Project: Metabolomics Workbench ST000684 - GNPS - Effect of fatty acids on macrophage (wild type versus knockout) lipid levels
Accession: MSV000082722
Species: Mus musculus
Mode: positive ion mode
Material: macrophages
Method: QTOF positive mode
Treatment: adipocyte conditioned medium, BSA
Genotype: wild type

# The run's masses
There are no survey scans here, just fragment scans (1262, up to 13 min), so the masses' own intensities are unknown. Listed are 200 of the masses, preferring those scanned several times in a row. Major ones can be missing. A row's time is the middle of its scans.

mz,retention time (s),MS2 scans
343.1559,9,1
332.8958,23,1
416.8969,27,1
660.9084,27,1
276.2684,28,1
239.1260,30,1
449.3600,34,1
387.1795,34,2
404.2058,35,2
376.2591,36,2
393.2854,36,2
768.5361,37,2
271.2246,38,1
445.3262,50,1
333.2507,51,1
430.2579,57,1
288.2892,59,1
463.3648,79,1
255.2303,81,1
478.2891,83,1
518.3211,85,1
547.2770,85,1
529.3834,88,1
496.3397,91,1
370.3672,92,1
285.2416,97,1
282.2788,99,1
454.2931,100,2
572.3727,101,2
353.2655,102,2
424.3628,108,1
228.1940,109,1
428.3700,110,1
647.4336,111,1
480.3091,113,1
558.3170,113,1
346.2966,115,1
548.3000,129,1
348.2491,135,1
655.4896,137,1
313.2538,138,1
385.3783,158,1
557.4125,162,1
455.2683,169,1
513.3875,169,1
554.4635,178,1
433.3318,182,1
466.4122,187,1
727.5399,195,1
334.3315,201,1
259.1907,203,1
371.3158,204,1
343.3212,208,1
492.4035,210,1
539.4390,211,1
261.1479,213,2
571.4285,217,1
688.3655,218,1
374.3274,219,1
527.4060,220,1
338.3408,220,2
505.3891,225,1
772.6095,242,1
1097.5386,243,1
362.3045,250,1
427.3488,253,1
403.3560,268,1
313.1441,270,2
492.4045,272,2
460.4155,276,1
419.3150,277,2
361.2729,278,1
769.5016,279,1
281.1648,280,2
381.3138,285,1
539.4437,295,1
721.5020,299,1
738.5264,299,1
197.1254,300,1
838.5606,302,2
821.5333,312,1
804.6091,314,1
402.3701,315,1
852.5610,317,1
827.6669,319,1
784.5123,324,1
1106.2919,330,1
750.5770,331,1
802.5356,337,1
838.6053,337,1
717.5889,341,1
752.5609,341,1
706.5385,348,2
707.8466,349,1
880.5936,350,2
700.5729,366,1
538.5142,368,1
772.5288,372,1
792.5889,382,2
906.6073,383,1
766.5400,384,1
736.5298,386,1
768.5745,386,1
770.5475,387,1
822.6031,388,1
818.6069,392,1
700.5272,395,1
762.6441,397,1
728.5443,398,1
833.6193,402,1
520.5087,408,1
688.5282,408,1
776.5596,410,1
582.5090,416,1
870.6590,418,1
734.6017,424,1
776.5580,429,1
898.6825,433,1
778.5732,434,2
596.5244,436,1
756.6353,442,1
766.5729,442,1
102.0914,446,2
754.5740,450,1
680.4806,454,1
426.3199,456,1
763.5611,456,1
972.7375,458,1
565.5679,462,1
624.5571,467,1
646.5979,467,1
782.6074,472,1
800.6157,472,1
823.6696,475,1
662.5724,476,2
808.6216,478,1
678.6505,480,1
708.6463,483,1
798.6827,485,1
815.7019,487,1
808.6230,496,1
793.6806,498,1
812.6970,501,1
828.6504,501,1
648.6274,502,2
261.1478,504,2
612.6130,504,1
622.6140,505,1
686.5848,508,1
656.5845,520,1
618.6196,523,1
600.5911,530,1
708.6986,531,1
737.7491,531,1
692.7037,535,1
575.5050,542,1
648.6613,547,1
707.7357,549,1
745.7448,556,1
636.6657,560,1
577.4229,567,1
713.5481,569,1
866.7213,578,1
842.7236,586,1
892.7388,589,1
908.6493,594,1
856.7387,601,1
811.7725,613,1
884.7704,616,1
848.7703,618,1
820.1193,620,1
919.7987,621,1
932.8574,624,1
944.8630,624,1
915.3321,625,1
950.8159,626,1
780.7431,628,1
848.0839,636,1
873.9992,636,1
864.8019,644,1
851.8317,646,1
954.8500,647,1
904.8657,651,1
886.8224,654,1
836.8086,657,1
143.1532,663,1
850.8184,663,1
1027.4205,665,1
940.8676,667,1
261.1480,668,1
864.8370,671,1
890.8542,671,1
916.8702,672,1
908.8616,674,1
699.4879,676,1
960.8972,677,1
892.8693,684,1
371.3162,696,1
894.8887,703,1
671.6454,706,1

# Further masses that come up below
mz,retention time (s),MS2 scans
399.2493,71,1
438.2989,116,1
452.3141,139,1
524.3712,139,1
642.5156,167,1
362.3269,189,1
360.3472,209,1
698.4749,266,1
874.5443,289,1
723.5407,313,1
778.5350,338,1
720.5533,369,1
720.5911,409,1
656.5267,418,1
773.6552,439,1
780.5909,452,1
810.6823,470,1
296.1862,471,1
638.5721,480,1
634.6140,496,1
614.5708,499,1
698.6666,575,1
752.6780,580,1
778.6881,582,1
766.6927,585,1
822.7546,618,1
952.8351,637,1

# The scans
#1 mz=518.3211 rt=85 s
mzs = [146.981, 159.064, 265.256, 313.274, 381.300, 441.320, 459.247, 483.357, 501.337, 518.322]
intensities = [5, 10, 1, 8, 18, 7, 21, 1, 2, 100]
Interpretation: Likely the lipid LPC 16:0 (C24H50NO7P, [M+Na]+). Confidence 0.73.
Peak assignments: m/z 518.322 C24H50NNaO7P+ (precursor); m/z 459.247 C21H41NaO7P+ (C3H9N lost); m/z 381.300 C23H41O4+; m/z 313.274 C19H37O3+; m/z 146.981 C2H5NaO4P+

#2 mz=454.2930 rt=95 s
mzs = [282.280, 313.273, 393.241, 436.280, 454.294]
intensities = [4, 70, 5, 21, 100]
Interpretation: [M+H]+ of LPE 16:0, C21H44NO7P (rule-based lipid annotation).
Peak assignments: m/z 454.294 C21H45NO7P+ (precursor); m/z 436.280 C21H43NO6P+ (H2O lost); m/z 393.241 C19H38O6P+ (C2H7NO lost); m/z 313.273 C19H37O3+; m/z 282.280 C18H36NO+

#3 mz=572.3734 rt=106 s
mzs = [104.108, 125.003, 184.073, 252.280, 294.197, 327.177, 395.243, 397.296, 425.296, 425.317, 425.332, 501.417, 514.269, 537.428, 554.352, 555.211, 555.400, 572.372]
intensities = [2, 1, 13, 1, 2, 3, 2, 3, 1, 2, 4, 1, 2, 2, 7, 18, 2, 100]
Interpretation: Lipid: LPC 22:4 (C30H54NO7P, [M+H]+).
Peak assignments: m/z 572.372 C30H55NO7P+ (precursor); m/z 425.317 C25H46O3P+; m/z 184.073 C5H15NO4P+; m/z 104.108 C5H14NO+

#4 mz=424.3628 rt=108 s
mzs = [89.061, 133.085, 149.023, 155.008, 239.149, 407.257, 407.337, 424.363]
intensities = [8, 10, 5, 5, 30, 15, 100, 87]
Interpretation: [M+NH4]+ of C22H46O6; probably Laureth-5, CCCCCCCCCCCCOCCOCCOCCOCCOCCO or a near isomer. Confidence 0.77. Likely class: Organooxygen compounds.
Peak assignments: m/z 424.363 C22H50NO6+ (precursor); m/z 407.337 C22H47O6+ (NH3 lost); m/z 239.149 C10H23O6+

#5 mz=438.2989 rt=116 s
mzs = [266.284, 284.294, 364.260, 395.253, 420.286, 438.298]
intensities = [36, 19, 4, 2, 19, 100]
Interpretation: [M+H]+ of LPE O-16:1, C21H44NO6P; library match, given at the level the spectrum supports.
Peak assignments: m/z 438.298 C21H45NO6P+ (precursor); m/z 420.286 C21H43NO5P+ (H2O lost); m/z 364.260 C18H39NO4P+ (C3H6O2 lost); m/z 284.294 C18H38NO+; m/z 266.284 C18H36N+

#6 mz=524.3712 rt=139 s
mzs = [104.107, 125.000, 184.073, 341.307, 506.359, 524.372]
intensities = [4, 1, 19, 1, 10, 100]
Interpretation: Lipid: LPC 18:0 (C26H54NO7P, [M+H]+).
Peak assignments: m/z 524.372 C26H55NO7P+ (precursor); m/z 506.359 C26H53NO6P+ (H2O lost); m/z 184.073 C5H15NO4P+; m/z 125.000 C2H6O4P+; m/z 104.107 C5H14NO+

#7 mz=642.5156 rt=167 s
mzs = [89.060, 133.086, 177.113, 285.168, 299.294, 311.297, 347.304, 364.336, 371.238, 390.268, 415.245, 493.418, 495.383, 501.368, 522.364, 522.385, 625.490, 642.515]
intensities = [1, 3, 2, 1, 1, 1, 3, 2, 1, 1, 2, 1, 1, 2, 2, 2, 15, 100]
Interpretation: Tentatively CCCCCCCCCCCCCCCOCCOCCOCCOCCOCCOCCOCCOCCOCCO or a related isomer (C33H68O10, [M+NH4]+). This scan alone may not settle the call. Confidence 0.55.
Peak assignments: m/z 642.515 C33H72NO10+ (precursor); m/z 625.490 C33H69O10+ (NH3 lost); m/z 299.294 C19H39O2+; m/z 133.086 C6H13O3+; m/z 89.060 C4H9O2+

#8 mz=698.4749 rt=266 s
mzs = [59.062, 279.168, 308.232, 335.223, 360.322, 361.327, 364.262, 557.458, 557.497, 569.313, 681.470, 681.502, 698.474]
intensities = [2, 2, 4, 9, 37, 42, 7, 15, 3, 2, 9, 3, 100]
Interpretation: phosphatidylethanolamine; PE 33:4; C38H68NO8P; [M+H]+.
Peak assignments: m/z 698.474 C38H69NO8P+ (precursor); m/z 681.470 C38H68NO7P+•; m/z 557.458 C36H61O4+; m/z 335.223 C20H31O4+

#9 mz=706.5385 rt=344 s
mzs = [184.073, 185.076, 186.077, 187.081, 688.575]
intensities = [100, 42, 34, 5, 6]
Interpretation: Lipid: PC 30:0 (C38H76NO8P, [M+H]+).
Peak assignments: m/z 184.073 C5H15NO4P+

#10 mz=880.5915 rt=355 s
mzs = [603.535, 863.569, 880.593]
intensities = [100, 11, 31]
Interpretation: phosphatidylinositol; PI 36:2; C45H83O13P; [M+NH4]+.
Peak assignments: m/z 880.593 C45H87NO13P+ (precursor); m/z 863.569 C45H84O13P+ (NH3 lost); m/z 603.535 C39H71O4+

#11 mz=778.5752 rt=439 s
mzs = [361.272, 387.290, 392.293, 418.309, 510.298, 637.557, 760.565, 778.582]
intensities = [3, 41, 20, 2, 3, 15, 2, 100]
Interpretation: [M+H]+ of C45H80NO7P. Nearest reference: PE O-40:6; the fit is partial.
Peak assignments: m/z 778.582 C45H81NO7P+ (precursor); m/z 387.290 C25H39O3+

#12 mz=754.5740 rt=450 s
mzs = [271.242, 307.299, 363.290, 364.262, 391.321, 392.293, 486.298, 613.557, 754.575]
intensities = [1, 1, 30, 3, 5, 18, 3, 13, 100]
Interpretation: A weak lead: PE O-38:4, C43H80NO7P, [M+H]+. Confidence 0.60.
Peak assignments: m/z 754.575 C43H81NO7P+ (precursor); m/z 613.557 C41H73O3+; m/z 486.298 C25H45NO6P+; m/z 391.321 C25H43O3+; m/z 363.290 C23H39O3+; m/z 307.299 C21H39O+; m/z 271.242 C20H31+

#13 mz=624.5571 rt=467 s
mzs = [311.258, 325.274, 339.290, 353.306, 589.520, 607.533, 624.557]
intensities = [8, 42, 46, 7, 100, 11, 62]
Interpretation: [M+NH4]+ of DG 17:1_18:1, C38H70O5 (rule-based lipid annotation).
Peak assignments: m/z 624.557 C38H74NO5+ (precursor); m/z 589.520 C38H69O4+ (H2O + NH3 lost); m/z 353.306 C22H41O3+; m/z 339.290 C21H39O3+; m/z 325.274 C20H37O3+; m/z 311.258 C19H35O3+

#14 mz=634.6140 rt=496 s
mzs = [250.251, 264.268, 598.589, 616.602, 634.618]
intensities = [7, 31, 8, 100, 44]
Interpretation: Lipid: Cer 18:1;O2/23:1 (C41H79NO3, [M+H]+).
Peak assignments: m/z 634.618 C41H80NO3+ (precursor); m/z 616.602 C41H78NO2+ (H2O lost); m/z 598.589 C41H76NO+ (2 H2O lost); m/z 264.268 C18H34N+; m/z 250.251 C17H32N+

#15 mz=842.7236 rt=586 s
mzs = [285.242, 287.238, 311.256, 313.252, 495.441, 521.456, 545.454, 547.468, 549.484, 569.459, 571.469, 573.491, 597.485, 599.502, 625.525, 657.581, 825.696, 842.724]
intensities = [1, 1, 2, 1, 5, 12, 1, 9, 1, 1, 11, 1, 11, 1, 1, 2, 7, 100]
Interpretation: Level 3: TG 50:5 | C53H92O6 | [M+NH4]+.
Peak assignments: m/z 842.724 C53H96NO6+ (precursor); m/z 825.696 C53H93O6+ (NH3 lost); m/z 657.581 C43H77O4+; m/z 599.502 C39H67O4+; m/z 597.485 C39H65O4+; m/z 571.469 C37H63O4+; m/z 569.459 C37H61O4+; m/z 545.454 C35H61O4+; m/z 521.456 C33H61O4+; m/z 495.441 C31H59O4+; m/z 313.252 C22H33O+; m/z 311.256 C19H35O3+; m/z 287.238 C20H31O+; m/z 285.242 C17H33O3+

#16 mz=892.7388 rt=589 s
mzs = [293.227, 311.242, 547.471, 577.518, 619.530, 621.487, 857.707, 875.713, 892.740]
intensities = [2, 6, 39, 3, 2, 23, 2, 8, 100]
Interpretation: triacylglycerol; TG 54:8; C57H94O6; [M+NH4]+.
Peak assignments: m/z 892.740 C57H98NO6+ (precursor); m/z 875.713 C57H95O6+ (NH3 lost); m/z 621.487 C41H65O4+; m/z 619.530 C39H71O5+; m/z 577.518 C37H69O4+; m/z 547.471 C35H63O4+; m/z 293.227 C22H29+

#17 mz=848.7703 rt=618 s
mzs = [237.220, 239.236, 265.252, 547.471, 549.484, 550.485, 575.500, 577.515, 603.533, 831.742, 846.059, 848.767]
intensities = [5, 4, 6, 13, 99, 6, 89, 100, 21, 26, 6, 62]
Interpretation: triacylglycerol; TG 50:2; C53H98O6; [M+NH4]+.
Peak assignments: m/z 848.767 C53H102NO6+ (precursor); m/z 831.742 C53H99O6+ (NH3 lost); m/z 603.533 C39H71O4+; m/z 575.500 C37H67O4+; m/z 549.484 C35H65O4+; m/z 547.471 C35H63O4+; m/z 265.252 C18H33O+; m/z 239.236 C16H31O+; m/z 237.220 C16H29O+

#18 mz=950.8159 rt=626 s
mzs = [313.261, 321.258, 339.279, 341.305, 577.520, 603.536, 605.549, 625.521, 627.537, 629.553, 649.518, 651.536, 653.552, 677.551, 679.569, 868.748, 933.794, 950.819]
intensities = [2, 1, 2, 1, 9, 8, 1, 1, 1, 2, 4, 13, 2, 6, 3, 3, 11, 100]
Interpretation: Level 3: TG 58:7 | C61H104O6 | [M+NH4]+.
Peak assignments: m/z 950.819 C61H108NO6+ (precursor); m/z 933.794 C61H105O6+ (NH3 lost); m/z 868.748 C56H100O6+•; m/z 679.569 C45H75O4+; m/z 677.551 C45H73O4+; m/z 653.552 C43H73O4+; m/z 651.536 C43H71O4+; m/z 649.518 C43H69O4+; m/z 627.537 C41H71O4+; m/z 625.521 C41H69O4+; m/z 605.549 C39H73O4+; m/z 603.536 C39H71O4+; m/z 577.520 C37H69O4+; m/z 341.305 C21H41O3+; m/z 321.258 C24H33+

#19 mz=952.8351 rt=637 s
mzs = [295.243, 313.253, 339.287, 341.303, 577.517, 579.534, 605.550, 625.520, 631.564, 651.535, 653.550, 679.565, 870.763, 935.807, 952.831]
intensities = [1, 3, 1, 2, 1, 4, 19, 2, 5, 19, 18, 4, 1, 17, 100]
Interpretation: [M+NH4]+ of TG 58:6, C61H106O6 (rule-based lipid annotation).
Peak assignments: m/z 952.831 C61H110NO6+ (precursor); m/z 935.807 C61H107O6+ (NH3 lost); m/z 679.565 C45H75O4+; m/z 653.550 C43H73O4+; m/z 651.535 C43H71O4+; m/z 631.564 C41H75O4+; m/z 625.520 C41H69O4+; m/z 605.550 C39H73O4+; m/z 579.534 C37H71O4+; m/z 577.517 C37H69O4+; m/z 341.303 C21H41O3+; m/z 339.287 C21H39O3+; m/z 313.253 C22H33O+; m/z 295.243 C22H31+

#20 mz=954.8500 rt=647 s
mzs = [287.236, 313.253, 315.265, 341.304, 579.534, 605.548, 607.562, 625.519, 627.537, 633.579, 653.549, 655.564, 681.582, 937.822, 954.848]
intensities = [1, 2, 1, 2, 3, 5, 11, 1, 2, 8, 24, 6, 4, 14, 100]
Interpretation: [M+NH4]+ of TG 58:5, C61H108O6 (rule-based lipid annotation).
Peak assignments: m/z 954.848 C61H112NO6+ (precursor); m/z 937.822 C61H109O6+ (NH3 lost); m/z 681.582 C45H77O4+; m/z 655.564 C43H75O4+; m/z 653.549 C43H73O4+; m/z 633.579 C41H77O4+; m/z 627.537 C41H71O4+; m/z 625.519 C41H69O4+; m/z 607.562 C39H75O4+; m/z 605.548 C39H73O4+; m/z 579.534 C37H71O4+; m/z 341.304 C21H41O3+; m/z 313.253 C22H33O+; m/z 287.236 C20H31O+

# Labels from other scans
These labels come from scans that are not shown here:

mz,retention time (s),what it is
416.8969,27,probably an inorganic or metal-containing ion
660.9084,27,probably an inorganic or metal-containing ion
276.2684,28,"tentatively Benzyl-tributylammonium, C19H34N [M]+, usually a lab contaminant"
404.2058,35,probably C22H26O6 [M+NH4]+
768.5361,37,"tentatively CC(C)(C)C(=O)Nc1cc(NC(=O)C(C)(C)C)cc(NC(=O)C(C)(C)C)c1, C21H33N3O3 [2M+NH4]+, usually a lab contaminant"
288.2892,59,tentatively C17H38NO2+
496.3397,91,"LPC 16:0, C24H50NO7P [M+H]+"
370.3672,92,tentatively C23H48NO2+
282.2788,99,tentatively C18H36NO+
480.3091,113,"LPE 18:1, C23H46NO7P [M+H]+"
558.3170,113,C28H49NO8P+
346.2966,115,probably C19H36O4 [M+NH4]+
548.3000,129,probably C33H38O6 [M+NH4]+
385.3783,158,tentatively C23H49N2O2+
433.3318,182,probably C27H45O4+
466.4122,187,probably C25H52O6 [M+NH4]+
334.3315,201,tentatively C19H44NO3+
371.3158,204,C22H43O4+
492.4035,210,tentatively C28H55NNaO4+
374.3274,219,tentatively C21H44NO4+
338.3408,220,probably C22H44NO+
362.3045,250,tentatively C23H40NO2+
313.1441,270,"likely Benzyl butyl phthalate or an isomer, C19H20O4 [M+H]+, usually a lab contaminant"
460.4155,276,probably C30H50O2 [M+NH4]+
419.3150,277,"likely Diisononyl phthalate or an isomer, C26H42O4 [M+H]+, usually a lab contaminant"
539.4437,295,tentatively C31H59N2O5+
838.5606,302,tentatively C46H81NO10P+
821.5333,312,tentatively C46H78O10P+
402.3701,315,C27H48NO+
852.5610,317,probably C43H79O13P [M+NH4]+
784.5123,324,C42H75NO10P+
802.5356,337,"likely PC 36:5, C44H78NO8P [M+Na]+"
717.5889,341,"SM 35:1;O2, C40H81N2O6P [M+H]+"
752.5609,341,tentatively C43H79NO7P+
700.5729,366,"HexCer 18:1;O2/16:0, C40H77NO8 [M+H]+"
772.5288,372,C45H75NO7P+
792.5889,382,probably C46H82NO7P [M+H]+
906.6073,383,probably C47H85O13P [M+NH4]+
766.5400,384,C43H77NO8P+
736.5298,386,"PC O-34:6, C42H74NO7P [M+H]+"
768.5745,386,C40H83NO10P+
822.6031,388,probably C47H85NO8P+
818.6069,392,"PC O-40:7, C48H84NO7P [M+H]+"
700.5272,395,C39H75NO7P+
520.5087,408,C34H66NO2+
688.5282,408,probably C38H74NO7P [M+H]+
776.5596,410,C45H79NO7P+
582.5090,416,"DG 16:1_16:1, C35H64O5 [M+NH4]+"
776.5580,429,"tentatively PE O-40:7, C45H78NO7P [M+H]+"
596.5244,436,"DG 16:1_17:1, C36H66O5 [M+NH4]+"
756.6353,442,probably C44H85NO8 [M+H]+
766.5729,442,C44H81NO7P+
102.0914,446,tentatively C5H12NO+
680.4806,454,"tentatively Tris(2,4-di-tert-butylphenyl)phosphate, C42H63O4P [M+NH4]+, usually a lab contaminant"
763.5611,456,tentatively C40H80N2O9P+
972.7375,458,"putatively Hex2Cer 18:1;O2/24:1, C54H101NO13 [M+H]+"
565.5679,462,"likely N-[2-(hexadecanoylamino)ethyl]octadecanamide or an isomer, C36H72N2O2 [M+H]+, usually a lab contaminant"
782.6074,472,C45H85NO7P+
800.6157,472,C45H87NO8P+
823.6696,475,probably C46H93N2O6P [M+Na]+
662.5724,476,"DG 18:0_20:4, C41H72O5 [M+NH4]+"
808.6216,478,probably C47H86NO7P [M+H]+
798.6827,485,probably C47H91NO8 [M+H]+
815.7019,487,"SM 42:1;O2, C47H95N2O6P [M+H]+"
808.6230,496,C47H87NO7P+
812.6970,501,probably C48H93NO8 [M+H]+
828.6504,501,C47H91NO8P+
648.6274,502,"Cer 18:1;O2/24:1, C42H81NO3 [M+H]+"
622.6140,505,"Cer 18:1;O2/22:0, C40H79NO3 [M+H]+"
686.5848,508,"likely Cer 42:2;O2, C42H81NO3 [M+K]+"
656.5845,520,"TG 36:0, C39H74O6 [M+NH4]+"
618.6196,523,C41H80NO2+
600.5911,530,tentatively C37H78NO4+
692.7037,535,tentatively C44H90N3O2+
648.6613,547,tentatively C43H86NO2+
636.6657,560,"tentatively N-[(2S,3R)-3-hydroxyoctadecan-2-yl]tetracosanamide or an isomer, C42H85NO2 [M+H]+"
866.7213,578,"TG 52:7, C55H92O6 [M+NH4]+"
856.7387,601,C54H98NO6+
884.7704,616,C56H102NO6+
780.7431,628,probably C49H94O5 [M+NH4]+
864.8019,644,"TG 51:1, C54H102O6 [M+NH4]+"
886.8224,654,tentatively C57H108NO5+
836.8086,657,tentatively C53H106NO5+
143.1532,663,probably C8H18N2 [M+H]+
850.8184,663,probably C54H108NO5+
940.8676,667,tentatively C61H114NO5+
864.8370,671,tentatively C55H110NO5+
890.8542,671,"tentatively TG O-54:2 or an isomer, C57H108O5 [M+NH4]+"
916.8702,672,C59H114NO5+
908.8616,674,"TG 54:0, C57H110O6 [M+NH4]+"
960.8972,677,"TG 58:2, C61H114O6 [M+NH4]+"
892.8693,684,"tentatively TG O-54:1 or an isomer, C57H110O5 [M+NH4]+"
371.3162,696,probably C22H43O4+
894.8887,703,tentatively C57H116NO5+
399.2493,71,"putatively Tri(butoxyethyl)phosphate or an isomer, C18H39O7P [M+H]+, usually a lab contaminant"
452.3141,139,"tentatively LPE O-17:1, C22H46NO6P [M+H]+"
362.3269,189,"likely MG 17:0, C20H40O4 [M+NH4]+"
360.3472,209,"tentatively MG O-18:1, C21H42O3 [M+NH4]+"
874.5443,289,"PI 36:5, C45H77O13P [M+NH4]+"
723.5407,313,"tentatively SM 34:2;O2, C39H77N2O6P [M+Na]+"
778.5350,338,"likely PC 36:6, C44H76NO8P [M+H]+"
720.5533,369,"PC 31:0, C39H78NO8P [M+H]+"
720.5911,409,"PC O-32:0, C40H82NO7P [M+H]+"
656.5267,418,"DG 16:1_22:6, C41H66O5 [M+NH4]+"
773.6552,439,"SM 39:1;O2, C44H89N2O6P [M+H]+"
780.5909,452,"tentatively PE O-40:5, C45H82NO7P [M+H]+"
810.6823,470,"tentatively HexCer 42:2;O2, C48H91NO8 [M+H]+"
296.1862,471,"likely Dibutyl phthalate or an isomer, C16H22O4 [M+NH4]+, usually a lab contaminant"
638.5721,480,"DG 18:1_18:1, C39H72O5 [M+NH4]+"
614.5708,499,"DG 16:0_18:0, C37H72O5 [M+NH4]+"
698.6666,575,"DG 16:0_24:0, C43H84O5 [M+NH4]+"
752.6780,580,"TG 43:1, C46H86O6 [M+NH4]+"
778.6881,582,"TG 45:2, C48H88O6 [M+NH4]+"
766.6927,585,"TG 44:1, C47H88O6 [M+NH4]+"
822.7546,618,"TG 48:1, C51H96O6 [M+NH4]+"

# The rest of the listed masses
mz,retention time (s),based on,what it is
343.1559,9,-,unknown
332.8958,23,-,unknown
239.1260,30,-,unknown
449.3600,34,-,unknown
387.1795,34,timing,probably [M+H]+ of the molecule that gives 404.2058 (C22H26O6)
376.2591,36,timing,"probably [M+H]+ of the molecule that gives 768.5361 (C21H33N3O3), usually a lab contaminant"
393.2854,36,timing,"probably [M+NH4]+ of the molecule that gives 768.5361 (C21H33N3O3), usually a lab contaminant"
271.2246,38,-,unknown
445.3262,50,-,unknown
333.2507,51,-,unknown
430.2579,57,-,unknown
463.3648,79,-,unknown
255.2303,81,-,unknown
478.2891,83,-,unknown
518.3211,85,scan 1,"likely LPC 16:0, C24H50NO7P [M+Na]+"
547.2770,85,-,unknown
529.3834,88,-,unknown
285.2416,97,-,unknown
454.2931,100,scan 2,"LPE 16:0, C21H44NO7P [M+H]+"
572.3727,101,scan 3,"LPC 22:4, C30H54NO7P [M+H]+"
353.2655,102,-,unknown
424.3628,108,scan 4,"likely Laureth-5 or an isomer, C22H46O6 [M+NH4]+, usually a lab contaminant"
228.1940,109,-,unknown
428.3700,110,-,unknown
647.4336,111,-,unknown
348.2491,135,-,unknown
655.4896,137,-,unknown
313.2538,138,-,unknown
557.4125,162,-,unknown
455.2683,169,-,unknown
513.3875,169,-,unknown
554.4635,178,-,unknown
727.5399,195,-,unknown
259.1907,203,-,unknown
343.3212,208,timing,probably [M+H]+ of the molecule that gives 360.3472 (tentatively MG O-18:1)
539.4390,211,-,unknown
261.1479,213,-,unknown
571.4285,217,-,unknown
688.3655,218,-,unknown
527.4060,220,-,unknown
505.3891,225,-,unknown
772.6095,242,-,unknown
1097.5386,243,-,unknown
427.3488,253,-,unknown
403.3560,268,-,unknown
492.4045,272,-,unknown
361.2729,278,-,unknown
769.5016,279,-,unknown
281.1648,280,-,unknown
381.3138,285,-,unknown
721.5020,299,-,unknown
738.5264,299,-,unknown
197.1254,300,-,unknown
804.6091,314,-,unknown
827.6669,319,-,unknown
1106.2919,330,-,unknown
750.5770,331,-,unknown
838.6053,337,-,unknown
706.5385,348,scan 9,"PC 30:0, C38H76NO8P [M+H]+"
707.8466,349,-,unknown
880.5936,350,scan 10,"PI 36:2, C45H83O13P [M+NH4]+"
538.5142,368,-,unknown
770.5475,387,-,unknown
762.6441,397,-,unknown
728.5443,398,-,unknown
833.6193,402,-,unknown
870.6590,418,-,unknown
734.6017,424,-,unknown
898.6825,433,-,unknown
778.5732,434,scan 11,"tentatively PE O-40:6 or an isomer, C45H80NO7P [M+H]+"
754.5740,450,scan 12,"tentatively PE O-38:4, C43H80NO7P [M+H]+"
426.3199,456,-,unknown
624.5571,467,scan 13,"DG 17:1_18:1, C38H70O5 [M+NH4]+"
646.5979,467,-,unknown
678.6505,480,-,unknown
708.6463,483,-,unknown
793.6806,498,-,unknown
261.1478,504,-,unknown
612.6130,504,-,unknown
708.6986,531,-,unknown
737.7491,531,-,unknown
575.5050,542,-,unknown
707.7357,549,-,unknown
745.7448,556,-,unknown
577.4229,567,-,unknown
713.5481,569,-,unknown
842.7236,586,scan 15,"TG 50:5, C53H92O6 [M+NH4]+"
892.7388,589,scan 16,"TG 54:8, C57H94O6 [M+NH4]+"
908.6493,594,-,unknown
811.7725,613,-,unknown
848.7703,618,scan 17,"TG 50:2, C53H98O6 [M+NH4]+"
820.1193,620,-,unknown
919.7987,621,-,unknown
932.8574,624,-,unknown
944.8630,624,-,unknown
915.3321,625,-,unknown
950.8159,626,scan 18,"TG 58:7, C61H104O6 [M+NH4]+"
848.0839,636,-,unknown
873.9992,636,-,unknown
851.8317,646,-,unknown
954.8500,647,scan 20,"TG 58:5, C61H108O6 [M+NH4]+"
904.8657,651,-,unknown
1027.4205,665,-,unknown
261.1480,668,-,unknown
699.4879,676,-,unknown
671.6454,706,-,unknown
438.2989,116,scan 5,"putatively LPE O-16:1, C21H44NO6P [M+H]+"
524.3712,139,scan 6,"LPC 18:0, C26H54NO7P [M+H]+"
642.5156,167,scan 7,"tentatively CCCCCCCCCCCCCCCOCCOCCOCCOCCOCCOCCOCCOCCOCCO or an isomer, C33H68O10 [M+NH4]+, usually a lab contaminant"
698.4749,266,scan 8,"PE 33:4, C38H68NO8P [M+H]+"
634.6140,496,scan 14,"Cer 18:1;O2/23:1, C41H79NO3 [M+H]+"
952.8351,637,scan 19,"TG 58:6, C61H106O6 [M+NH4]+"

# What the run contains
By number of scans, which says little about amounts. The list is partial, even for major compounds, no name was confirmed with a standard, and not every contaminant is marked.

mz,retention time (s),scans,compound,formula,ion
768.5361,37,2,"tentatively CC(C)(C)C(=O)Nc1cc(NC(=O)C(C)(C)C)cc(NC(=O)C(C)(C)C)c1, usually a lab contaminant",C21H33N3O3,[2M+NH4]+
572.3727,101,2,LPC 22:4,C30H54NO7P,[M+H]+
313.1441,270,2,"likely Benzyl butyl phthalate or an isomer, usually a lab contaminant",C19H20O4,[M+H]+
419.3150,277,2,"likely Diisononyl phthalate or an isomer, usually a lab contaminant",C26H42O4,[M+H]+
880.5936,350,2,PI 36:2,C45H83O13P,[M+NH4]+
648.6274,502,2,Cer 18:1;O2/24:1,C42H81NO3,[M+H]+
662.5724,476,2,DG 18:0_20:4,C41H72O5,[M+NH4]+
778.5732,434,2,tentatively PE O-40:6 or an isomer,C45H80NO7P,[M+H]+
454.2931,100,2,LPE 16:0,C21H44NO7P,[M+H]+
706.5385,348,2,PC 30:0,C38H76NO8P,[M+H]+
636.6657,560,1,"tentatively N-[(2S,3R)-3-hydroxyoctadecan-2-yl]tetracosanamide or an isomer",C42H85NO2,[M+H]+
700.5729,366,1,HexCer 18:1;O2/16:0,C40H77NO8,[M+H]+
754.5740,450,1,tentatively PE O-38:4,C43H80NO7P,[M+H]+
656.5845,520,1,TG 36:0,C39H74O6,[M+NH4]+
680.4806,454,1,"tentatively Tris(2,4-di-tert-butylphenyl)phosphate, usually a lab contaminant",C42H63O4P,[M+NH4]+
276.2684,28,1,"tentatively Benzyl-tributylammonium, usually a lab contaminant",C19H34N,[M]+
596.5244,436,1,DG 16:1_17:1,C36H66O5,[M+NH4]+
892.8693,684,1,tentatively TG O-54:1 or an isomer,C57H110O5,[M+NH4]+
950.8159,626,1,TG 58:7,C61H104O6,[M+NH4]+
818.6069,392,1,PC O-40:7,C48H84NO7P,[M+H]+
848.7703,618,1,TG 50:2,C53H98O6,[M+NH4]+
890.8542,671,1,tentatively TG O-54:2 or an isomer,C57H108O5,[M+NH4]+
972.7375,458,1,putatively Hex2Cer 18:1;O2/24:1,C54H101NO13,[M+H]+
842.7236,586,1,TG 50:5,C53H92O6,[M+NH4]+
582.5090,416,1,DG 16:1_16:1,C35H64O5,[M+NH4]+
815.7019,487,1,SM 42:1;O2,C47H95N2O6P,[M+H]+
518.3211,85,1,likely LPC 16:0,C24H50NO7P,[M+Na]+
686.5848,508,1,likely Cer 42:2;O2,C42H81NO3,[M+K]+
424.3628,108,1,"likely Laureth-5 or an isomer, usually a lab contaminant",C22H46O6,[M+NH4]+
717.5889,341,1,SM 35:1;O2,C40H81N2O6P,[M+H]+
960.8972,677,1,TG 58:2,C61H114O6,[M+NH4]+
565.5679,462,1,"likely N-[2-(hexadecanoylamino)ethyl]octadecanamide or an isomer, usually a lab contaminant",C36H72N2O2,[M+H]+
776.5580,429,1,tentatively PE O-40:7,C45H78NO7P,[M+H]+
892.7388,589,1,TG 54:8,C57H94O6,[M+NH4]+
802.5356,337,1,likely PC 36:5,C44H78NO8P,[M+Na]+
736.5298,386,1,PC O-34:6,C42H74NO7P,[M+H]+
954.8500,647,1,TG 58:5,C61H108O6,[M+NH4]+
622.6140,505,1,Cer 18:1;O2/22:0,C40H79NO3,[M+H]+
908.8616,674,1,TG 54:0,C57H110O6,[M+NH4]+
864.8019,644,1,TG 51:1,C54H102O6,[M+NH4]+
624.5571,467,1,DG 17:1_18:1,C38H70O5,[M+NH4]+
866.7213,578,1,TG 52:7,C55H92O6,[M+NH4]+
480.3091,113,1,LPE 18:1,C23H46NO7P,[M+H]+
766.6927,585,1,TG 44:1,C47H88O6,[M+NH4]+
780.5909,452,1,tentatively PE O-40:5,C45H82NO7P,[M+H]+
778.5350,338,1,likely PC 36:6,C44H76NO8P,[M+H]+
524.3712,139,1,LPC 18:0,C26H54NO7P,[M+H]+
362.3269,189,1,likely MG 17:0,C20H40O4,[M+NH4]+
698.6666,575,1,DG 16:0_24:0,C43H84O5,[M+NH4]+
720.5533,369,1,PC 31:0,C39H78NO8P,[M+H]+
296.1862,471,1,"likely Dibutyl phthalate or an isomer, usually a lab contaminant",C16H22O4,[M+NH4]+
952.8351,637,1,TG 58:6,C61H106O6,[M+NH4]+
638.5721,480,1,DG 18:1_18:1,C39H72O5,[M+NH4]+
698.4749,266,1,PE 33:4,C38H68NO8P,[M+H]+
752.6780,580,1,TG 43:1,C46H86O6,[M+NH4]+
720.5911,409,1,PC O-32:0,C40H82NO7P,[M+H]+
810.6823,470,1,tentatively HexCer 42:2;O2,C48H91NO8,[M+H]+
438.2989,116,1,putatively LPE O-16:1,C21H44NO6P,[M+H]+
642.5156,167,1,"tentatively CCCCCCCCCCCCCCCOCCOCCOCCOCCOCCOCCOCCOCCOCCO or an isomer, usually a lab contaminant",C33H68O10,[M+NH4]+
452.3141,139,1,tentatively LPE O-17:1,C22H46NO6P,[M+H]+
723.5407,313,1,tentatively SM 34:2;O2,C39H77N2O6P,[M+Na]+
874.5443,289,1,PI 36:5,C45H77O13P,[M+NH4]+
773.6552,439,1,SM 39:1;O2,C44H89N2O6P,[M+H]+
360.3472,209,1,tentatively MG O-18:1,C21H42O3,[M+NH4]+
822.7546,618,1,TG 48:1,C51H96O6,[M+NH4]+
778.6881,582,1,TG 45:2,C48H88O6,[M+NH4]+
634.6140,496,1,Cer 18:1;O2/23:1,C41H79NO3,[M+H]+
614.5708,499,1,DG 16:0_18:0,C37H72O5,[M+NH4]+
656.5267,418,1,DG 16:1_22:6,C41H66O5,[M+NH4]+
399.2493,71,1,"putatively Tri(butoxyethyl)phosphate or an isomer, usually a lab contaminant",C18H39O7P,[M+H]+